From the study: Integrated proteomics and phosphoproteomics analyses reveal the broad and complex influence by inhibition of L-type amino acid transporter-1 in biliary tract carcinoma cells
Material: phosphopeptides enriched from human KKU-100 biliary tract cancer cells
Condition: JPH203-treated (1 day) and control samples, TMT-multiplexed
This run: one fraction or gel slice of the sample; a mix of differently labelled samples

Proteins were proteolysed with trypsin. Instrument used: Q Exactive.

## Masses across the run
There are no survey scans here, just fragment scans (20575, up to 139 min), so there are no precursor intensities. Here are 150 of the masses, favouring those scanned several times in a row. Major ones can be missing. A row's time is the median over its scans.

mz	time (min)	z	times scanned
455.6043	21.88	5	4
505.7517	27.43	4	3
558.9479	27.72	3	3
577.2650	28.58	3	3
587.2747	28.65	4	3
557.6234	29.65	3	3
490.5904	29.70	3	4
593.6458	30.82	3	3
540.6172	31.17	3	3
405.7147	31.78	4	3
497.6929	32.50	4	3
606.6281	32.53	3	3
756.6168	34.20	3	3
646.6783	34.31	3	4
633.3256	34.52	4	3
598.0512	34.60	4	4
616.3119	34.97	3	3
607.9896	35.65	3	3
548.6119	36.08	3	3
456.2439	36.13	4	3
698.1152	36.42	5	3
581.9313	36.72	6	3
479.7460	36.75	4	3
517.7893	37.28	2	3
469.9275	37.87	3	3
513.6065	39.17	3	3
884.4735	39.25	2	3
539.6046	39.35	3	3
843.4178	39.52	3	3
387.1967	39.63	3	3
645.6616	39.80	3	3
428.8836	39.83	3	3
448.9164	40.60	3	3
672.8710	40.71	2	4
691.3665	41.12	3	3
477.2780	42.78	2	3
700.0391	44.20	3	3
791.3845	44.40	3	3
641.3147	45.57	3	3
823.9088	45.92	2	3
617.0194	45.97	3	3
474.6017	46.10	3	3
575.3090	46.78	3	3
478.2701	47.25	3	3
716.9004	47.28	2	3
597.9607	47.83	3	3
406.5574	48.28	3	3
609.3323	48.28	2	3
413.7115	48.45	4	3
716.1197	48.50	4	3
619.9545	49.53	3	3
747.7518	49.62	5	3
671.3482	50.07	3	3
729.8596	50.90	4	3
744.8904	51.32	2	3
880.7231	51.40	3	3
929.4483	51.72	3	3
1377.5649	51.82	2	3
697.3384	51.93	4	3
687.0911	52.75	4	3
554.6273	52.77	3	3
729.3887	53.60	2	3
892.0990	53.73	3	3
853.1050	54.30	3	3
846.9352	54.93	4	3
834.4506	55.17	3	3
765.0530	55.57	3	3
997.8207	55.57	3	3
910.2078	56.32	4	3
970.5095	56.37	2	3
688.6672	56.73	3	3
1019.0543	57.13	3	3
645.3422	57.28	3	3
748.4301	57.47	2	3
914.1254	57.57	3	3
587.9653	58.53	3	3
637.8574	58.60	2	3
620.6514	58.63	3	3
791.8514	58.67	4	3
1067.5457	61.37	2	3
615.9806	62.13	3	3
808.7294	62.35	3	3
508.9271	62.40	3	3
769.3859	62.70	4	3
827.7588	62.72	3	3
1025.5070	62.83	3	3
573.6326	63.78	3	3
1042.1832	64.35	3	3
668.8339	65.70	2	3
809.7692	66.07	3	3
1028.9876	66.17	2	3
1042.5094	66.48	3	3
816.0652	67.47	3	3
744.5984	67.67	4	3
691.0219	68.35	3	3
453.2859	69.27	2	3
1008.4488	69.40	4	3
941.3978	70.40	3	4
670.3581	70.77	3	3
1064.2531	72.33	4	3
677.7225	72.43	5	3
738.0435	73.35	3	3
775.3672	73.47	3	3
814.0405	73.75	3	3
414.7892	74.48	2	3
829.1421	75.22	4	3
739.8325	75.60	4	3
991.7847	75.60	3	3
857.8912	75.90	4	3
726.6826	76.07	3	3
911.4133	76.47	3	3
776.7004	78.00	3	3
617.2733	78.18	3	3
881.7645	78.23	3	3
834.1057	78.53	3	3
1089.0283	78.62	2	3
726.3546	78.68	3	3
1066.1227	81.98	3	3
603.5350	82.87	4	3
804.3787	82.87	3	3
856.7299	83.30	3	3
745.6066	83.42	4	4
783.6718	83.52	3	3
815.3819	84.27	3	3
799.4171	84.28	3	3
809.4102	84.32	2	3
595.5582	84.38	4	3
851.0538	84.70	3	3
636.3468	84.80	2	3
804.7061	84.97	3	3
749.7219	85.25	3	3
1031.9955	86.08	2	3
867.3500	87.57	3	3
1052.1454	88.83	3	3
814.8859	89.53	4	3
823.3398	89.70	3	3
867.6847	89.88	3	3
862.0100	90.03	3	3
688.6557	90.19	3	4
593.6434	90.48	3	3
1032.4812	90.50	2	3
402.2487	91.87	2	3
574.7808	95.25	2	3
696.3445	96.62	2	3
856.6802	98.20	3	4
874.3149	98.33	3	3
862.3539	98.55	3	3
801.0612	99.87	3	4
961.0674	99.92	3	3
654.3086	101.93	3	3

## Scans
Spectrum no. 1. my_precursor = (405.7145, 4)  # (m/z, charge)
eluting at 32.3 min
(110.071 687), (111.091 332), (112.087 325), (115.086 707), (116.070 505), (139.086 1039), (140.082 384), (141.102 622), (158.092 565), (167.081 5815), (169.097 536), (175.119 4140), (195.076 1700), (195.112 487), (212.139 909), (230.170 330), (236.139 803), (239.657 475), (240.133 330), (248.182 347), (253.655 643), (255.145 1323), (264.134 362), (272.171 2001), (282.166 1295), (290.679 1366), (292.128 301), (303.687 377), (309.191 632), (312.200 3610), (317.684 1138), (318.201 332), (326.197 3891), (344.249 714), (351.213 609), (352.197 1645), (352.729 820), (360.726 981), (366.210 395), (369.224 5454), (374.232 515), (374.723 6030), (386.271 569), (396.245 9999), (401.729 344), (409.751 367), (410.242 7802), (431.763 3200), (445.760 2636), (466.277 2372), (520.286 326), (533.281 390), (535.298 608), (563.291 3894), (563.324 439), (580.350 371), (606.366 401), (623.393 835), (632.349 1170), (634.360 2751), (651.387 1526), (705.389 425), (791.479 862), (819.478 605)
What each peak is: 175.119 -> y1; 272.171 -> y2; 369.224 -> y3; 466.277 -> y4; 386.271 -> b1; 580.350 -> b3; 290.679 -> b3^2; 651.387 -> b4; 326.197 -> b4^2; 374.723 -> b5^2; 819.478 -> b6; 410.242 -> b6^2; 445.760 -> b7^2; 158.092 -> y1-NH3; 255.145 -> y2-NH3; 351.213 -> y3-H2O; 352.197 -> y3-NH3; 535.298 -> y5-H3PO4; 632.349 -> y6-H3PO4; 253.655 -> b2-NH3^2; 563.324 -> b3-NH3; 282.166 -> b3-NH3^2; 634.360 -> b4-NH3; 317.684 -> b4-NH3^2; 366.210 -> b5-NH3^2; 401.729 -> b6-NH3^2; 623.393 -> a4; 791.479 -> a6; 141.102 -> int(AP-CO); 169.097 -> int(AP); 195.112 -> int(PP); 240.133 -> int(APA); 110.071 -> H immonium; 112.087 -> R-NH3 immonium; 230.170 -> intact tag
Best match: [+229.1629]-RHGAPAAPS[+79.9663]PPPR
Probability: 99%
Protein: TBC1 domain family member 10B (TBC1D10B, Q4KMP7)

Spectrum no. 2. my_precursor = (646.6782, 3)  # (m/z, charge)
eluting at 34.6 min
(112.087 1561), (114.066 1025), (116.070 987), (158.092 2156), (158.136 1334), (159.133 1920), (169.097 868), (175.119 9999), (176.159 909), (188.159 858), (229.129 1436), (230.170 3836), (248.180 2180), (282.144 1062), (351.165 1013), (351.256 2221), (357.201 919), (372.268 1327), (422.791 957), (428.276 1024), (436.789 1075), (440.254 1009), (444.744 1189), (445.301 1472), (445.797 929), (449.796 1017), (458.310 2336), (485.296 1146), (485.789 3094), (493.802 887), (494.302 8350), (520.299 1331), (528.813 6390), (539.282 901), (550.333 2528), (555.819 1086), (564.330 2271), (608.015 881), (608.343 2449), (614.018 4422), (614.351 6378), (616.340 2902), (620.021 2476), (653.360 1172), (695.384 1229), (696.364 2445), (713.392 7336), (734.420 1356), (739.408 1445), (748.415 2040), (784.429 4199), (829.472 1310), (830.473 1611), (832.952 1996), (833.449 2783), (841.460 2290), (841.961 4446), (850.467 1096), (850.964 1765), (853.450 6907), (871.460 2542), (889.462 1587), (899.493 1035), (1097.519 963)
What each peak is: 175.119 -> y1; 616.340 -> y6; 713.392 -> y7; 357.201 -> y7^2; 784.429 -> y8; 372.268 -> b2^2; 436.789 -> b3^2; 494.302 -> b4^2; 158.092 -> y1-NH3; 229.129 -> y2-NH3; 695.384 -> y7-H2O; 696.364 -> y7-NH3; 853.450 -> y9-H3PO4; 1097.519 -> y11-H3PO4; 428.276 -> b3-NH3^2; 485.296 -> b4-H2O^2; 485.789 -> b4-NH3^2; 528.813 -> b5-H3PO4^2; 564.330 -> b6-H3PO4^2; 748.415 -> b10-H3PO4^2; 614.018 -> precursor-H3PO4^3; 169.097 -> int(AP); 282.144 -> int(PPS); 539.282 -> int(PPSSVA); 112.087 -> R-NH3 immonium; 230.170 -> intact tag; 614.351 -> precursor-H3PO4^3 iso1
Best match: [+229.1629]-K[+229.1629]REDS[+79.9663]APPSSVAR
Probability: 99%
Protein: GTP-binding protein 4 (GTPBP4, Q9BZE4)

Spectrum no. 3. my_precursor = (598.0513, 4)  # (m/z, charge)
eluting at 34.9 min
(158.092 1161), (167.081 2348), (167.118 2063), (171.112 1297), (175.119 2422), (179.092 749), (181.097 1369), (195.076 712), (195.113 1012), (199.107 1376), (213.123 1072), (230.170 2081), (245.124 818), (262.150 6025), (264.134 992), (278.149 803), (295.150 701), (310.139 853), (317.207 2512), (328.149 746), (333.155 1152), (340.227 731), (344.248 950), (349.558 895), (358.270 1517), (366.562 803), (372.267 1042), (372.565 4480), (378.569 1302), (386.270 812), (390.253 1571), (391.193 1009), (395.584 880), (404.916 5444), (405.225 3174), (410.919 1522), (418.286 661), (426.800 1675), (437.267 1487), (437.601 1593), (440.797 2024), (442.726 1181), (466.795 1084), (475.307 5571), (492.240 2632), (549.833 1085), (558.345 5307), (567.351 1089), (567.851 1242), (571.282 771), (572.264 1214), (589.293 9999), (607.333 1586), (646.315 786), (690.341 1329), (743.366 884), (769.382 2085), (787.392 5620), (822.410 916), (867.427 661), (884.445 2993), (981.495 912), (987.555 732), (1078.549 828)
What each peak is: 175.119 -> y1; 262.150 -> y2; 391.193 -> y3; 492.240 -> y4; 589.293 -> y5; 295.150 -> y5^2; 690.341 -> y6; 787.392 -> y7; 884.445 -> y8; 442.726 -> y8^2; 981.495 -> y9; 1078.549 -> y10; 386.270 -> b1; 372.267 -> b2^2; 440.797 -> b3^2; 158.092 -> y1-NH3; 245.124 -> y2-NH3; 571.282 -> y5-H2O; 572.264 -> y5-NH3; 769.382 -> y7-H2O; 867.427 -> y8-NH3; 475.307 -> b4-H3PO4^2; 607.333 -> b6-H3PO4^2; 167.118 -> int(PP-CO); 171.112 -> int(PT-CO); 181.097 -> int(PT-H2O); 195.113 -> int(PP); 199.107 -> int(PT); 310.139 -> int(PTE-H2O); 328.149 -> int(PTE); 230.170 -> intact tag
Best match: [+229.1629]-RK[+229.1629]HS[+79.9663]PS[+79.9663]PPPPTPTESR
Probability: 99%
Protein: SWI/SNF complex subunit SMARCC1 (SMARCC1, Q92922)

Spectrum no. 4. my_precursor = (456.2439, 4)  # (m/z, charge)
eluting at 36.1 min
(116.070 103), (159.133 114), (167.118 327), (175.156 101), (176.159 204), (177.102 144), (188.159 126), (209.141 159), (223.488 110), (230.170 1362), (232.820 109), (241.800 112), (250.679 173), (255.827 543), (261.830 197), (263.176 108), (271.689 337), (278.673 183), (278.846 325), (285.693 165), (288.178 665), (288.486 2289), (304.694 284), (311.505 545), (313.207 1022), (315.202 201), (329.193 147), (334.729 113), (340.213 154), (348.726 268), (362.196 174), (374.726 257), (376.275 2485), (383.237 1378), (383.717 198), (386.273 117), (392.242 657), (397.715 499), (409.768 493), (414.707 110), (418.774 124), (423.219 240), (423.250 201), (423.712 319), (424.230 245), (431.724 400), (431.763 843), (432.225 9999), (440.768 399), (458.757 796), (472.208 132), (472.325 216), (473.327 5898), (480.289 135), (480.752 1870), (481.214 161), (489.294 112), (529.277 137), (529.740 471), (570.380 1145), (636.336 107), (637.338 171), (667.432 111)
What each peak is: 376.275 -> y1; 473.327 -> y2; 570.380 -> y3; 285.693 -> y3^2; 667.432 -> y4; 386.273 -> b1; 271.689 -> b2^2; 362.196 -> b3^2; 241.800 -> b3^3; 397.715 -> b4^2; 481.214 -> b5^2; 529.740 -> b6^2; 263.176 -> b2-NH3^2; 313.207 -> b3-H3PO4^2; 348.726 -> b4-H3PO4^2; 432.225 -> b5-H3PO4^2; 472.208 -> b5-H2O^2; 480.752 -> b6-H3PO4^2; 529.277 -> b7-H3PO4^2; 230.170 -> intact tag
Best match: [+229.1629]-RRT[+79.9663]AS[+79.9663]PPPPPK[+229.1629]
Probability: 99%
Protein: Serine/arginine repetitive matrix protein 1 (SRRM1, Q8IYB3)

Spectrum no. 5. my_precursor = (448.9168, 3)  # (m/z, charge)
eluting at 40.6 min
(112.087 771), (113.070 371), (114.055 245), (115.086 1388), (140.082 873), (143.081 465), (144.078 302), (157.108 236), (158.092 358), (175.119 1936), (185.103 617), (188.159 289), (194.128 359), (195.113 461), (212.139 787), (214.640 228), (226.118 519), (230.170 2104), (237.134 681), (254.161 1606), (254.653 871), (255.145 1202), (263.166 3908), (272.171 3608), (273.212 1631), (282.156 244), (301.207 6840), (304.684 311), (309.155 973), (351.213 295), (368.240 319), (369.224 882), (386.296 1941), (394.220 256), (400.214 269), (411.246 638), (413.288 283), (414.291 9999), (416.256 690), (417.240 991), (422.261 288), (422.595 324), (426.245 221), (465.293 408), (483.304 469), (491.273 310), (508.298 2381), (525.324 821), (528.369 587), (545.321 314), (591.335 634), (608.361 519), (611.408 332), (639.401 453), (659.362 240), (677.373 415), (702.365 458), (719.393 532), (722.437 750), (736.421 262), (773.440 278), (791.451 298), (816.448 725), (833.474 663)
What each peak is: 175.119 -> y1; 272.171 -> y2; 214.640 -> y3^2; 525.324 -> y4; 263.166 -> y4^2; 301.207 -> b1; 414.291 -> b2; 639.401 -> b4; 157.108 -> y1-H2O; 158.092 -> y1-NH3; 254.161 -> y2-H2O; 255.145 -> y2-NH3; 411.246 -> y3-NH3; 508.298 -> y4-NH3; 254.653 -> y4-NH3^2; 608.361 -> y5-H3PO4; 304.684 -> y5-H3PO4^2; 736.421 -> y6-H3PO4; 833.474 -> y7-H3PO4; 417.240 -> y7-H3PO4^2; 722.437 -> b5-H3PO4; 273.212 -> a1; 386.296 -> a2; 611.408 -> a4; 416.256 -> precursor-H3PO4^3; 226.118 -> int(PQ); 351.213 -> int(PRP); 112.087 -> R-NH3 immonium; 230.170 -> intact tag
Best match: [+229.1629]-ALPQT[+79.9663]PRPR
Probability: 99%
Protein: Serine/arginine repetitive matrix protein 2 (SRRM2, Q9UQ35)

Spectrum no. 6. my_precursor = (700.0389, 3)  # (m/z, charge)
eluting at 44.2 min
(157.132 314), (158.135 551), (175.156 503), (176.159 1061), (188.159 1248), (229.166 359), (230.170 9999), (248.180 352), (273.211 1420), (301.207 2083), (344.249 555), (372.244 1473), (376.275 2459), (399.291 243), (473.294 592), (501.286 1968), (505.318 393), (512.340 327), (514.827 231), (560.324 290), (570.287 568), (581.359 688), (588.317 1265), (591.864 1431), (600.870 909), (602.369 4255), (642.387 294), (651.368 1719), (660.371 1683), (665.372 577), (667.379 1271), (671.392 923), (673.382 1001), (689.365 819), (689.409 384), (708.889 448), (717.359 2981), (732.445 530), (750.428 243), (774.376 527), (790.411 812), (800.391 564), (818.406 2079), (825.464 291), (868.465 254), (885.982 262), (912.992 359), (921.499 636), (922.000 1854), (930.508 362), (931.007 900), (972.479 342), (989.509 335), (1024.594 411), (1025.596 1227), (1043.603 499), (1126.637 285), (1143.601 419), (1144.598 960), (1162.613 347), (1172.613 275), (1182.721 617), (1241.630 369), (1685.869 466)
What each peak is: 376.275 -> y1; 505.318 -> y2; 602.369 -> y3; 301.207 -> b1; 372.244 -> b2; 501.286 -> b3; 588.317 -> b4; 717.359 -> b5; 818.406 -> b6; 972.479 -> b8; 665.372 -> b9^2; 671.392 -> y4-H3PO4; 514.827 -> y5-H3PO4^2; 1182.721 -> y7-H3PO4; 591.864 -> y7-H3PO4^2; 642.387 -> y8-H3PO4^2; 750.428 -> y10-H3PO4^2; 790.411 -> y10-H2O^2; 800.391 -> b6-H2O; 273.211 -> a1; 344.249 -> a2; 473.294 -> a3; 560.324 -> a4; 689.365 -> a5; 667.379 -> precursor-H3PO4^3; 512.340 -> int(PGK[+229.1629]); 230.170 -> intact tag
Best match: [+229.1629]-AAESETPGK[+229.1629]S[+79.9663]PEK[+229.1629]
Probability: 99%
Protein: Ribosomal L1 domain-containing protein 1 (RSL1D1, O76021)

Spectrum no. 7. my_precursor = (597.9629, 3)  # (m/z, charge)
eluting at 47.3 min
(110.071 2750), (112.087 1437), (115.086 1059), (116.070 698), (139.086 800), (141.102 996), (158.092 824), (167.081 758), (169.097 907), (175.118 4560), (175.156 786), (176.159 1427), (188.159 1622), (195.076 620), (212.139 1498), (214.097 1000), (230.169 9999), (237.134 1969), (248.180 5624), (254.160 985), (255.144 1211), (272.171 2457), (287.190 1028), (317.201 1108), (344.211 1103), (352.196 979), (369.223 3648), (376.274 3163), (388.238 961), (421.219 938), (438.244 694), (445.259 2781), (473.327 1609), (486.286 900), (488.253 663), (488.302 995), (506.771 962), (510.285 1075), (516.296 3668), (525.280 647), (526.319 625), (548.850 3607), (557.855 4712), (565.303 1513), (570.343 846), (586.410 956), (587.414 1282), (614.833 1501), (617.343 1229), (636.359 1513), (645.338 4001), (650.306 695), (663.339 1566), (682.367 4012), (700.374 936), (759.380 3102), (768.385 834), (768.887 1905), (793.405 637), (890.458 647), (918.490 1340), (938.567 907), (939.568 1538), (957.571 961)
What each peak is: 175.118 -> y1; 272.171 -> y2; 369.223 -> y3; 317.201 -> b1; 388.238 -> b2; 445.259 -> b3; 516.296 -> b4; 645.338 -> b5; 759.380 -> b6; 506.771 -> b8^2; 158.092 -> y1-NH3; 254.160 -> y2-H2O; 255.144 -> y2-NH3; 352.196 -> y3-NH3; 438.244 -> y4-H3PO4; 682.367 -> y6-H3PO4; 525.280 -> y9-H3PO4^2; 663.339 -> b11-H3PO4^2; 488.302 -> a4; 617.343 -> a5; 565.303 -> precursor-H3PO4^3; 112.087 -> R-NH3 immonium; 230.169 -> intact tag
Best match: [+229.1629]-SAGAENPRPFS[+79.9663]PPR
Probability: 99%
Protein: Isoform 2 of Synaptopodin (SYNPO, Q8N3V7-2)

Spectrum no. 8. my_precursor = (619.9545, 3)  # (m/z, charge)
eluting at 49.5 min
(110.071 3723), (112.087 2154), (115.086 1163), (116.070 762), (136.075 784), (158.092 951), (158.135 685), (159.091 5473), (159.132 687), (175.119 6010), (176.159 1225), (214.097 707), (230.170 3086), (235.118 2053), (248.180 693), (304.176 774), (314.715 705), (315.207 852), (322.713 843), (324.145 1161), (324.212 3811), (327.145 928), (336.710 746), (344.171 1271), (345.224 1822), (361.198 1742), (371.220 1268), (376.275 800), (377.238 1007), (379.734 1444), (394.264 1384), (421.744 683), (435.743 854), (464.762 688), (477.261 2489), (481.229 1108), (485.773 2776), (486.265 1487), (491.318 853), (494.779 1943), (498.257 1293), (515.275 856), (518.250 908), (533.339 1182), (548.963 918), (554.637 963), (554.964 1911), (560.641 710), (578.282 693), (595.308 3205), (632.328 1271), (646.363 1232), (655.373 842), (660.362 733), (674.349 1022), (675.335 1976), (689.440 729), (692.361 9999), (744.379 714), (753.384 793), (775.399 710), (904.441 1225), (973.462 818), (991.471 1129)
What each peak is: 175.119 -> y1; 361.198 -> y2; 498.257 -> y3; 595.308 -> y4; 692.361 -> y5; 377.238 -> b1; 533.339 -> b2; 689.440 -> b3; 345.224 -> b3^2; 158.092 -> y1-NH3; 344.171 -> y2-NH3; 481.229 -> y3-NH3; 578.282 -> y4-NH3; 675.335 -> y5-NH3; 775.399 -> y6-H3PO4; 904.441 -> y7-H3PO4; 336.710 -> b3-NH3^2; 379.734 -> b4-H3PO4^2; 235.118 -> int(PH); 324.145 -> int(HW); 518.250 -> int(PPHW); 110.071 -> H immonium; 112.087 -> R-NH3 immonium; 159.091 -> W immonium; 230.170 -> intact tag
Best match: [+229.1629]-FRRS[+79.9663]ET[+79.9663]PPHWR
Probability: 99%
Protein: Peptidyl-prolyl cis-trans isomerase G (PPIG, Q13427)

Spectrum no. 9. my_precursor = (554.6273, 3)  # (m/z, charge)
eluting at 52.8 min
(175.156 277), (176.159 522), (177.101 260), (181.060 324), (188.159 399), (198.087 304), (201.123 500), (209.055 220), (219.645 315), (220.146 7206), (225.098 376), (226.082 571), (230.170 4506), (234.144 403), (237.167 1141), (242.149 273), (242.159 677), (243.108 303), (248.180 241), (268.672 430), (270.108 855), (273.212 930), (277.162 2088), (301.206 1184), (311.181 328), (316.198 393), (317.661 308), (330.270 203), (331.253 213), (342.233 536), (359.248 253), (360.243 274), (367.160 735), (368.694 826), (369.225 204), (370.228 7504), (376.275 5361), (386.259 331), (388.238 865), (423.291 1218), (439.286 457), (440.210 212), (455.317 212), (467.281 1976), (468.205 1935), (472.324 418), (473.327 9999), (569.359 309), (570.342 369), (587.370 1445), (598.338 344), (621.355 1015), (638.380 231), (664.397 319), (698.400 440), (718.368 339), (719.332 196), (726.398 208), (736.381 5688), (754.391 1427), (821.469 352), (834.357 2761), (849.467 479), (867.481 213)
What each peak is: 376.275 -> y1; 473.327 -> y2; 237.167 -> y2^2; 587.370 -> y3; 301.206 -> b1; 468.205 -> b2; 719.332 -> b5; 834.357 -> b6; 359.248 -> y1-NH3; 455.317 -> y2-H2O; 569.359 -> y3-H2O; 570.342 -> y3-NH3; 698.400 -> y4-NH3; 370.228 -> b2-H3PO4; 467.281 -> b3-H3PO4; 621.355 -> b5-H3PO4; 736.381 -> b6-H3PO4; 849.467 -> b7-H3PO4; 273.212 -> a1; 440.210 -> a2; 242.149 -> int(LQ); 243.108 -> int(QN); 270.108 -> int(PGD); 367.160 -> int(PPGD); 230.170 -> intact tag
Best match: [+229.1629]-AS[+79.9663]PPGDLQNPK[+229.1629]
Probability: 99%
Protein: DNA fragmentation factor subunit alpha (DFFA, O00273)

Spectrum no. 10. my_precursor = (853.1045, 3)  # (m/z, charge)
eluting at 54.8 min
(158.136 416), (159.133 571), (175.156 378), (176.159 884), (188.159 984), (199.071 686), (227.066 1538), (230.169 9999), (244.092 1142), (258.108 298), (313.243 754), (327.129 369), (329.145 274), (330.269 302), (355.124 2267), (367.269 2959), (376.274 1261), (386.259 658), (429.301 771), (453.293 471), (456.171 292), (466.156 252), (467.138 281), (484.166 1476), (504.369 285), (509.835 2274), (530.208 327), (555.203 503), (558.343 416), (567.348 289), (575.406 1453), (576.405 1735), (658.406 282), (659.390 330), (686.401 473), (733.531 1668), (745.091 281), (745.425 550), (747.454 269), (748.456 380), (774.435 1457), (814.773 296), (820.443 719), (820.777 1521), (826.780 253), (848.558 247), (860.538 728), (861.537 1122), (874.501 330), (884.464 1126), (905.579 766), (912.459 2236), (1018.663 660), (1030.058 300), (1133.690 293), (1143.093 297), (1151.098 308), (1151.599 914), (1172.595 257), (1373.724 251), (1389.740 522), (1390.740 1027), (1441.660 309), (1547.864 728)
What each peak is: 376.274 -> y1; 733.531 -> y2; 367.269 -> y2^2; 848.558 -> y3; 905.579 -> y4; 453.293 -> y4^2; 1018.663 -> y5; 509.835 -> y5^2; 1133.690 -> y6; 567.348 -> y6^2; 1547.864 -> y10; 774.435 -> y10^2; 745.091 -> y14^3; 558.343 -> y6-H2O^2; 227.066 -> b2-H3PO4; 355.124 -> b3-H3PO4; 484.166 -> b4-H3PO4; 555.203 -> b5-H3PO4; 912.459 -> b6-H3PO4; 1441.660 -> b11-H3PO4; 820.443 -> precursor-H3PO4^3; 329.145 -> int(QEA); 530.208 -> int(PSTED); 686.401 -> int(QEAK[+229.1629]); 230.169 -> intact tag; 745.425 -> y14^3 iso1; 820.777 -> precursor-H3PO4^3 iso1
Best match: [+42.0106]-S[+79.9663]DQEAK[+229.1629]PSTEDLGDK[+229.1629]K[+229.1629]
Probability: 99%
Protein: Small ubiquitin-related modifier 1 (SUMO1, P63165)

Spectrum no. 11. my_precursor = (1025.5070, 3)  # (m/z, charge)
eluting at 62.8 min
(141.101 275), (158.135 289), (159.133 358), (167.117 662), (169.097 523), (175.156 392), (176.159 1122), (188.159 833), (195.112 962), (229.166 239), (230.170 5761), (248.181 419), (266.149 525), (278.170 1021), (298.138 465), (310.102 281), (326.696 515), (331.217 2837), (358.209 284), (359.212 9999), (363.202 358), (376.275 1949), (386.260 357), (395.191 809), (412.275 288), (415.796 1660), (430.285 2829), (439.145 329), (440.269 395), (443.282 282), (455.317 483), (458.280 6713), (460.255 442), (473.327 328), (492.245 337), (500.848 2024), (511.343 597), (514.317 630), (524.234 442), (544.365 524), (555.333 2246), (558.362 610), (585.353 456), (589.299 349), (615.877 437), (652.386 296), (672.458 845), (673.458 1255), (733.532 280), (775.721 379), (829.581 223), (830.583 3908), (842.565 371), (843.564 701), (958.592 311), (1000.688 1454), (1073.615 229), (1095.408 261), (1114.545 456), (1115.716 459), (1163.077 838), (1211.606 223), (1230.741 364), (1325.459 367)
What each peak is: 376.275 -> y1; 733.532 -> y2; 830.583 -> y3; 415.796 -> y3^2; 1000.688 -> y5; 500.848 -> y5^2; 1115.716 -> y6; 558.362 -> y6^2; 1230.741 -> y7; 615.877 -> y7^2; 359.212 -> b1; 458.280 -> b2; 555.333 -> b3; 652.386 -> b4; 1114.545 -> y16-H3PO4^2; 1163.077 -> y17-H3PO4^2; 1211.606 -> y18-H3PO4^2; 440.269 -> b2-H2O; 331.217 -> a1; 430.285 -> a2; 141.101 -> int(PA-CO); 167.117 -> int(PP-CO); 169.097 -> int(PA); 195.112 -> int(PP); 266.149 -> int(PPA); 298.138 -> int(PAE); 363.202 -> int(PPPA); 395.191 -> int(PPAE); 455.317 -> int(PK[+229.1629]); 460.255 -> int(PPPPA); 492.245 -> int(PPPAE); 524.234 -> int(PPAEE); 589.299 -> int(PPPPAE); 230.170 -> intact tag
Best match: [+229.1629]-EVPPPPAEES[+79.9663]EEEDDDGLPK[+229.1629]K[+229.1629]
Probability: 99%
Protein: Anthrax toxin receptor 1 (ANTXR1, Q9H6X2)

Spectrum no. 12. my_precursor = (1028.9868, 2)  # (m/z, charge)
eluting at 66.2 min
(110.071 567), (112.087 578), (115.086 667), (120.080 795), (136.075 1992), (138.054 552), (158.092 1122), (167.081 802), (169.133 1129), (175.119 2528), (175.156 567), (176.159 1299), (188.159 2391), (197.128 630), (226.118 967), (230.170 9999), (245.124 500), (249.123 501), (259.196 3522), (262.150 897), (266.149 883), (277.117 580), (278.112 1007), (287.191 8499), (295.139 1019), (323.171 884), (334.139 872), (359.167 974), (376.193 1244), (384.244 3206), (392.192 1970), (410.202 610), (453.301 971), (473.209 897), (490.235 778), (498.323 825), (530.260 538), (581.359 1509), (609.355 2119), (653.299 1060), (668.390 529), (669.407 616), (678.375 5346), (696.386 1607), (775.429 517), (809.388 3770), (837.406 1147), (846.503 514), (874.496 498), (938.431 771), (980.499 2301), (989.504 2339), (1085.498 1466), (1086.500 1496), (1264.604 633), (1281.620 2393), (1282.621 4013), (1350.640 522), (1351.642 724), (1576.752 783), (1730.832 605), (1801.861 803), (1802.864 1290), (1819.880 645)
What each peak is: 175.119 -> y1; 262.150 -> y2; 376.193 -> y3; 490.235 -> y4; 653.299 -> y5; 809.388 -> y7; 938.431 -> y8; 1085.498 -> y9; 1281.620 -> y11; 287.191 -> b1; 384.244 -> b2; 609.355 -> b4; 158.092 -> y1-NH3; 245.124 -> y2-NH3; 359.167 -> y3-NH3; 473.209 -> y4-NH3; 1264.604 -> y11-NH3; 1350.640 -> y12-H3PO4; 678.375 -> b5-H3PO4; 775.429 -> b6-H3PO4; 874.496 -> b7-H3PO4; 259.196 -> a1; 453.301 -> a3; 581.359 -> a4; 169.133 -> int(PV-CO); 197.128 -> int(PV); 226.118 -> int(PQ); 249.123 -> int(FE-CO); 277.117 -> int(FE); 278.112 -> int(YN); 323.171 -> int(PPQ); 334.139 -> int(FEG); 530.260 -> int(PVFEG); 112.087 -> R-NH3 immonium; 120.080 -> F immonium; 136.075 -> Y immonium; 230.170 -> intact tag; 1086.500 -> y9 iso1; 1351.642 -> y12-H3PO4 iso1
Best match: [+229.1629]-GPPQS[+79.9663]PVFEGVYNNSR
Probability: 99%
Protein: Ataxin-2-like protein (ATXN2L, Q8WWM7)

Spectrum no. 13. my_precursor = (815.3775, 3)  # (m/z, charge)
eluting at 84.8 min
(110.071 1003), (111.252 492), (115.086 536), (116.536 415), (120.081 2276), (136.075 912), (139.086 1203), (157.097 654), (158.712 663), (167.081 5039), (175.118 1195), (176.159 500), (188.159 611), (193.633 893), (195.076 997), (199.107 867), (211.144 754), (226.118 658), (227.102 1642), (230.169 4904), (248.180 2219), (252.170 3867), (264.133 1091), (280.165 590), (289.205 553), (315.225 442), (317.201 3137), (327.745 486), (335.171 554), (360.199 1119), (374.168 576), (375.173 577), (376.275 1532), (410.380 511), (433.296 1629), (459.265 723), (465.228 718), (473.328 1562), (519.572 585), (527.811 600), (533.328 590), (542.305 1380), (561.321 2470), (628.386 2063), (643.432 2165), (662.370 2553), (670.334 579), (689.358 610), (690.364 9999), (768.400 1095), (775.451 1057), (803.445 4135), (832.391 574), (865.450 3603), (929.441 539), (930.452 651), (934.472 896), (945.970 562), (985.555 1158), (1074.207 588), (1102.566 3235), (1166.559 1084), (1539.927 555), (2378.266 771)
What each peak is: 175.118 -> y1; 360.199 -> y3; 459.265 -> y4; 832.391 -> y7; 929.441 -> y8; 465.228 -> y8^2; 317.201 -> b1; 561.321 -> b3; 690.364 -> b4; 803.445 -> b5; 542.305 -> y5-CH4SO; 768.400 -> y7-CH4SO; 865.450 -> y8-CH4SO; 1166.559 -> y11-H3PO4; 985.555 -> b7-H3PO4; 289.205 -> a1; 533.328 -> a3; 662.370 -> a4; 775.451 -> a5; 374.168 -> int(PFE); 120.081 -> F immonium; 230.169 -> intact tag
Best match: [+229.1629]-SPFEIIS[+79.9663]PPAS[+79.9663]PPEM[+15.9949]VGQR
Probability: 99%
Protein: Microtubule-associated protein 1A (MAP1A, P78559)

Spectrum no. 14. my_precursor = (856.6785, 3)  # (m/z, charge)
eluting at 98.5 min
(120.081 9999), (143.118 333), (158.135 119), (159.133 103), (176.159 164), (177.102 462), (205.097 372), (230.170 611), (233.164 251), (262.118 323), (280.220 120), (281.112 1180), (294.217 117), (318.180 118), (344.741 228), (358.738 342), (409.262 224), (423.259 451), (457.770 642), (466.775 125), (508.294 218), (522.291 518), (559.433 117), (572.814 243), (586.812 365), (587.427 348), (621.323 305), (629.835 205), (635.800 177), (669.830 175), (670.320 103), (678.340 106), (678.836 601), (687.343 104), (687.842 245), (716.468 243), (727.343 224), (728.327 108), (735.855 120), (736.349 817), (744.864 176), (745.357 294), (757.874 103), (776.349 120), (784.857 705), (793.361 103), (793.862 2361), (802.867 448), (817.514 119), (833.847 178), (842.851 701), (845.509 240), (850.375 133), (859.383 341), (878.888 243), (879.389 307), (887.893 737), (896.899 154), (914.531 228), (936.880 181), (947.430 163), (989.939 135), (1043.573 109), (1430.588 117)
What each peak is: 281.112 -> y2; 587.427 -> b1; 294.217 -> b1^2; 716.468 -> b2; 358.738 -> b2^2; 845.509 -> b3; 423.259 -> b3^2; 635.800 -> b6^2; 914.531 -> b4-H3PO4; 457.770 -> b4-H3PO4^2; 1043.573 -> b5-H3PO4; 522.291 -> b5-H3PO4^2; 586.812 -> b6-H3PO4^2; 842.851 -> b10-H3PO4^2; 936.880 -> b12-H3PO4^2; 559.433 -> a1; 817.514 -> a3; 177.102 -> int(GF-CO); 205.097 -> int(GF); 262.118 -> int(GFG); 318.180 -> int(FGL); 120.081 -> F immonium; 230.170 -> intact tag
Best match: [+229.1629]-K[+229.1629]EES[+79.9663]EES[+79.9663]DDDMGFGLFD
Probability: 99%
Protein: Large ribosomal subunit protein P2 (RPLP2, P05387) (or a close relative)

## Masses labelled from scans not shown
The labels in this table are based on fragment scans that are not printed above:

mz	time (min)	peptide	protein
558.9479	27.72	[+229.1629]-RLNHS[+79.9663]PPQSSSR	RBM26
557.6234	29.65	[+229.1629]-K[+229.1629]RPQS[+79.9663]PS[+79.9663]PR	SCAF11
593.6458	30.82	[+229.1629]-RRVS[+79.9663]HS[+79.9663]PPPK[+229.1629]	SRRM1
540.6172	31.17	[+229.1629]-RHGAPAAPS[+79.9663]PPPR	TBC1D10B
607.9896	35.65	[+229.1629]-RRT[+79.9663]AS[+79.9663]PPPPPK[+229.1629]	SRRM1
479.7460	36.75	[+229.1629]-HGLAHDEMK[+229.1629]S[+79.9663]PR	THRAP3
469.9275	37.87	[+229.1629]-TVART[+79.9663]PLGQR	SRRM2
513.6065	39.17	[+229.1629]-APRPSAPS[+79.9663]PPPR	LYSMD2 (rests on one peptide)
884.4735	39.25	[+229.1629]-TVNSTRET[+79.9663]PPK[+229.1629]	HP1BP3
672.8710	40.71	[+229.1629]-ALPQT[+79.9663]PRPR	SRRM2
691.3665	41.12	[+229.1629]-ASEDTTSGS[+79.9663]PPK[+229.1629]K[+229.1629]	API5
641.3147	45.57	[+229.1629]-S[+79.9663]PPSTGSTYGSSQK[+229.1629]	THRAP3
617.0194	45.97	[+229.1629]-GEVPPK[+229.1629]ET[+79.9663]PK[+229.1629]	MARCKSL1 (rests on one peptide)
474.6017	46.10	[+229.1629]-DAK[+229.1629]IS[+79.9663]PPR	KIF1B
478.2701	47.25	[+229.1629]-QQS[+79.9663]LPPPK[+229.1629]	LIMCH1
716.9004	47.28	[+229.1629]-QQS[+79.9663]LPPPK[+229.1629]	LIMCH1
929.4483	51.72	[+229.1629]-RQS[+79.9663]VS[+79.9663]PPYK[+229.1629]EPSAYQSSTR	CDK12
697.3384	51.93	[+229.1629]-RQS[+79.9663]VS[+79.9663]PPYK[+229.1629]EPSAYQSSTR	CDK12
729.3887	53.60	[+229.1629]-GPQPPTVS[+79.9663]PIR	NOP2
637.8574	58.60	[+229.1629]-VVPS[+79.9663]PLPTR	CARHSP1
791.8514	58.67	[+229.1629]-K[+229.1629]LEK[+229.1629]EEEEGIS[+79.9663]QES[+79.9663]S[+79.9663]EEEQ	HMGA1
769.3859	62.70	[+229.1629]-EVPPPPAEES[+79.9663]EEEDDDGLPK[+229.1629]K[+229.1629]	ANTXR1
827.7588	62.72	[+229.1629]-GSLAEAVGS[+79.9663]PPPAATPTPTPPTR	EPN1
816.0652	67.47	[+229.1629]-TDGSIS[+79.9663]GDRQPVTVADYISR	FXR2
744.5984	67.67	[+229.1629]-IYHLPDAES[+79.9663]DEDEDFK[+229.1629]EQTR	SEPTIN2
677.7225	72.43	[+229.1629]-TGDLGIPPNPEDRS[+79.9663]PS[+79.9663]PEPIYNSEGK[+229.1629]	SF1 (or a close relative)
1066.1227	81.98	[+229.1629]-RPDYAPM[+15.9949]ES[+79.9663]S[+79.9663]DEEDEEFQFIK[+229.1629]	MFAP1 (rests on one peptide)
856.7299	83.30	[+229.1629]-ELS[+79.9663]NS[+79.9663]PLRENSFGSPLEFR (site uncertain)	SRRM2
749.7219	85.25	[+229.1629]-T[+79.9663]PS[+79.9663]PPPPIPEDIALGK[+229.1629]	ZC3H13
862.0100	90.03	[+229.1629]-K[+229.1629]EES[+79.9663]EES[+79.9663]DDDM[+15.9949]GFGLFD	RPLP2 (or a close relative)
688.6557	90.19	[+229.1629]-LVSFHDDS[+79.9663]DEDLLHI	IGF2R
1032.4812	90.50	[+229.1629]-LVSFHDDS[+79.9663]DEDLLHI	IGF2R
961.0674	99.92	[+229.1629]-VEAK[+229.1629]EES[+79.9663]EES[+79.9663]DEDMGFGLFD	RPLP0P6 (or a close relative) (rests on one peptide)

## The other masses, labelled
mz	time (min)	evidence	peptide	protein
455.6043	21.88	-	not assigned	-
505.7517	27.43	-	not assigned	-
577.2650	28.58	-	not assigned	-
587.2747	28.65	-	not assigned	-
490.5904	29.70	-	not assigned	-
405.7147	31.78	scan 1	[+229.1629]-RHGAPAAPS[+79.9663]PPPR	TBC1D10B
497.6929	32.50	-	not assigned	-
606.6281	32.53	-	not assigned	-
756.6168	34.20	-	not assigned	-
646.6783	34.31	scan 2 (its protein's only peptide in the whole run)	[+229.1629]-K[+229.1629]REDS[+79.9663]APPSSVAR	GTPBP4 (rests on one peptide)
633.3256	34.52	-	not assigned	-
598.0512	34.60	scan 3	[+229.1629]-RK[+229.1629]HS[+79.9663]PS[+79.9663]PPPPTPTESR	SMARCC1
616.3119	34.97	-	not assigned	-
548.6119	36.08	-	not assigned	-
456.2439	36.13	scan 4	[+229.1629]-RRT[+79.9663]AS[+79.9663]PPPPPK[+229.1629]	SRRM1
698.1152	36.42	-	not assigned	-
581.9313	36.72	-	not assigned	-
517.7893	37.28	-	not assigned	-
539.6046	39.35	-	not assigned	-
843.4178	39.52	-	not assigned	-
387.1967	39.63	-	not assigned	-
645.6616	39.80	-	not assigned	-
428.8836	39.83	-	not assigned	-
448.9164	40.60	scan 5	[+229.1629]-ALPQT[+79.9663]PRPR	SRRM2
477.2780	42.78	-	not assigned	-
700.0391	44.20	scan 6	[+229.1629]-AAESETPGK[+229.1629]S[+79.9663]PEK[+229.1629]	RSL1D1
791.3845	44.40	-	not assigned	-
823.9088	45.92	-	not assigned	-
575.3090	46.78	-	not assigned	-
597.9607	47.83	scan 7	[+229.1629]-SAGAENPRPFS[+79.9663]PPR	SYNPO
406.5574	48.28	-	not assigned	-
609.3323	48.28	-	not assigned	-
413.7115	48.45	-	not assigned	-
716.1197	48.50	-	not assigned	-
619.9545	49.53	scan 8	[+229.1629]-FRRS[+79.9663]ET[+79.9663]PPHWR	PPIG
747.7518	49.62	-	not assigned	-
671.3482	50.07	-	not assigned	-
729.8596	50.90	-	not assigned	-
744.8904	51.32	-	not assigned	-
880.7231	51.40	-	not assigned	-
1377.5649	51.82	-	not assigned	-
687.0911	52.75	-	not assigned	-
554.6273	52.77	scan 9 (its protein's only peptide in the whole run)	[+229.1629]-AS[+79.9663]PPGDLQNPK[+229.1629]	DFFA (rests on one peptide)
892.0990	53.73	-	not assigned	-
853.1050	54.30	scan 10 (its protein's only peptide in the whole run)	[+42.0106]-S[+79.9663]DQEAK[+229.1629]PSTEDLGDK[+229.1629]K[+229.1629]	SUMO1 (rests on one peptide)
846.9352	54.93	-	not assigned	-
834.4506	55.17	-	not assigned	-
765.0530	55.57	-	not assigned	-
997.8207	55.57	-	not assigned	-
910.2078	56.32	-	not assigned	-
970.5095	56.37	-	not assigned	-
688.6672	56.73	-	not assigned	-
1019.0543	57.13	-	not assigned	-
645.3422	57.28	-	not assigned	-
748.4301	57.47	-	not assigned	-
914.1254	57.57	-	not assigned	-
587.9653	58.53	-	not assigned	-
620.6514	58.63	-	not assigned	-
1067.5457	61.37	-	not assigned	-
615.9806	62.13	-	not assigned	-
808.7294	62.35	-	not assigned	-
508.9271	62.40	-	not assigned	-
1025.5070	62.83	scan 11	[+229.1629]-EVPPPPAEES[+79.9663]EEEDDDGLPK[+229.1629]K[+229.1629]	ANTXR1
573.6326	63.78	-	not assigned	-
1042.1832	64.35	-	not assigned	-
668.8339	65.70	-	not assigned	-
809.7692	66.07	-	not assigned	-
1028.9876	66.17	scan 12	[+229.1629]-GPPQS[+79.9663]PVFEGVYNNSR	ATXN2L
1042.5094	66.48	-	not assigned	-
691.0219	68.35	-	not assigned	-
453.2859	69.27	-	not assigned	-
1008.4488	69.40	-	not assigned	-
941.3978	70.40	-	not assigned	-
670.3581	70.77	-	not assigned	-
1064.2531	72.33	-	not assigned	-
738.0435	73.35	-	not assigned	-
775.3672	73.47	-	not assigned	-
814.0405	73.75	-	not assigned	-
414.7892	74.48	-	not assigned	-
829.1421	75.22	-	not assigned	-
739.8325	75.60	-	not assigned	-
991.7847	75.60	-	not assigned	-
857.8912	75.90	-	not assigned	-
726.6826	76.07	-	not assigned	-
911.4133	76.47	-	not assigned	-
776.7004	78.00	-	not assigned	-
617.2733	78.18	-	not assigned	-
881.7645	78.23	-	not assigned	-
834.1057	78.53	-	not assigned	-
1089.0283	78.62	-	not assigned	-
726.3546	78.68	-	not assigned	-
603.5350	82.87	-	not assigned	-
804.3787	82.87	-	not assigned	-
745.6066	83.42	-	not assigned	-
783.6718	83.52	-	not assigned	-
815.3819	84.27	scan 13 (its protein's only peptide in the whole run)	[+229.1629]-SPFEIIS[+79.9663]PPAS[+79.9663]PPEM[+15.9949]VGQR	MAP1A (rests on one peptide)
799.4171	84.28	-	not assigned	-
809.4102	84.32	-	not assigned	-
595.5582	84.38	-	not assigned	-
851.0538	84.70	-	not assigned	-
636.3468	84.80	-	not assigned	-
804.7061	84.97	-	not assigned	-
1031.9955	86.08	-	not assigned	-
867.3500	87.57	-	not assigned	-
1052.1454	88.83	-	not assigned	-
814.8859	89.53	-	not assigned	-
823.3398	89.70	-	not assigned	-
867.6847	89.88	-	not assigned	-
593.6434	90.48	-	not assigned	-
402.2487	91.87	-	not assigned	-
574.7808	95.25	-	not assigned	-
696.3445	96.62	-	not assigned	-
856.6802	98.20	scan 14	[+229.1629]-K[+229.1629]EES[+79.9663]EES[+79.9663]DDDMGFGLFD	RPLP2 (or a close relative)
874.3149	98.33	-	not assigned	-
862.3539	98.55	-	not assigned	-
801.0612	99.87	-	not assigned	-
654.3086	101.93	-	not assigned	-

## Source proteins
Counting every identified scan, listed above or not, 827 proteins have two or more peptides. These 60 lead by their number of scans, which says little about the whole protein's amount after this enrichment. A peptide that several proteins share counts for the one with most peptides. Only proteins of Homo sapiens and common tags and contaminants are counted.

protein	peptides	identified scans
Serine/arginine repetitive matrix protein 2 (SRRM2, Q9UQ35)	71	206
Serine/arginine repetitive matrix protein 1 (SRRM1, Q8IYB3)	28	149
Bcl-2-associated transcription factor 1 (BCLAF1, Q9NYF8)	17	59
TP53-binding protein 1 (TP53BP1, Q12888)	22	57
Thyroid hormone receptor-associated protein 3 (THRAP3, Q9Y2W1)	13	56
Ataxin-2-like protein (ATXN2L, Q8WWM7)	5	44
Microtubule-associated protein 1B (MAP1B, P46821)	16	43
Nuclear ubiquitous casein and cyclin-dependent kinase substrate 1 (NUCKS1, Q9H1E3)	7	40
Prelamin-A/C (LMNA, P02545)	12	39
Isoform 5 of Splicing factor 1 (SF1, Q15637-5)	3	38
Plectin (PLEC, Q15149)	7	36
Neuroblast differentiation-associated protein AHNAK (AHNAK, Q09666)	18	34
Microtubule-associated protein 4 (MAP4, P27816)	7	34
High mobility group protein HMG-I/HMG-Y (HMGA1, P17096)	3	34
Keratin, type II cytoskeletal 8 (KRT8, P05787)	13	33
Zinc finger CCCH domain-containing protein 13 (ZC3H13, Q5T200)	13	30
Treacle protein (TCOF1, Q13428)	12	30
Nucleophosmin (NPM1, P06748)	9	30
La-related protein 1 (LARP1, Q6PKG0)	9	29
RNA-binding protein 14 (RBM14, Q96PK6)	5	27
Proliferation marker protein Ki-67 (MKI67, P46013)	19	26
Cyclin-dependent kinase 12 (CDK12, Q9NYV4)	7	26
Peptidyl-prolyl cis-trans isomerase G (PPIG, Q13427)	10	25
Calnexin (CANX, P27824)	3	25
Nuclear receptor corepressor 2 (NCOR2, Q9Y618)	11	24
Large ribosomal subunit protein P2 (RPLP2, P05387)	2	24
Serrate RNA effector molecule homolog (SRRT, Q9BXP5)	2	24
LIM and calponin homology domains-containing protein 1 (LIMCH1, Q9UPQ0)	9	23
Splicing factor, arginine/serine-rich 19 (SCAF1, Q9H7N4)	8	23
Isoform 2 of Synaptopodin (SYNPO, Q8N3V7-2)	7	23
Splicing factor 3B subunit 1 (SF3B1, O75533)	11	22
Cyclin-dependent kinase 11B (CDK11B, P21127) (or a close relative)	5	21
Calcium-regulated heat-stable protein 1 (CARHSP1, Q9Y2V2)	4	21
28S rRNA (cytosine(4447)-C(5))-methyltransferase (NOP2, P46087)	4	21
Reticulon-4 (RTN4, Q9NQC3)	4	21
tRNA (guanine-N(7)-)-methyltransferase non-catalytic subunit WDR4 (WDR4, P57081)	2	21
Rho guanine nucleotide exchange factor 11 (ARHGEF11, O15085)	5	20
Eukaryotic translation initiation factor 5B (EIF5B, O60841)	8	19
Histone H1.4 (H1-4, P10412)	4	19
Apoptotic chromatin condensation inducer in the nucleus (ACIN1, Q9UKV3)	10	18
Coiled-coil domain-containing protein 86 (CCDC86, Q9H6F5)	7	18
Activating transcription factor 7-interacting protein 1 (ATF7IP, Q6VMQ6)	7	18
F-actin-uncapping protein LRRC16A (CARMIL1, Q5VZK9)	6	18
182 kDa tankyrase-1-binding protein (TNKS1BP1, Q9C0C2)	11	17
Pleckstrin homology-like domain family B member 2 (PHLDB2, Q86SQ0)	7	17
Ribosomal L1 domain-containing protein 1 (RSL1D1, O76021)	6	17
Transforming acidic coiled-coil-containing protein 2 (TACC2, O95359)	5	17
Plasma membrane calcium-transporting ATPase 1 (ATP2B1, P20020)	4	17
Eukaryotic translation initiation factor 3 subunit A (EIF3A, Q14152)	3	17
La-related protein 4 (LARP4, Q71RC2)	3	17
Transcription intermediary factor 1-beta (TRIM28, Q13263)	8	16
Protein scribble homolog (SCRIB, Q14160)	8	16
Microtubule-actin cross-linking factor 1, isoforms 1/2/3/4/5 (MACF1, Q9UPN3)	8	16
DNA topoisomerase 2-beta (TOP2B, Q02880)	5	16
RNA-binding protein 10 (RBM10, P98175)	5	16
AP2-associated protein kinase 1 (AAK1, Q2M2I8)	4	16
Nipped-B-like protein (NIPBL, Q6KC79)	3	16
Cation-independent mannose-6-phosphate receptor (IGF2R, P11717)	3	16
Palmitoyltransferase ZDHHC5 (ZDHHC5, Q9C0B5)	9	15
Pericentriolar material 1 protein (PCM1, Q15154)	6	15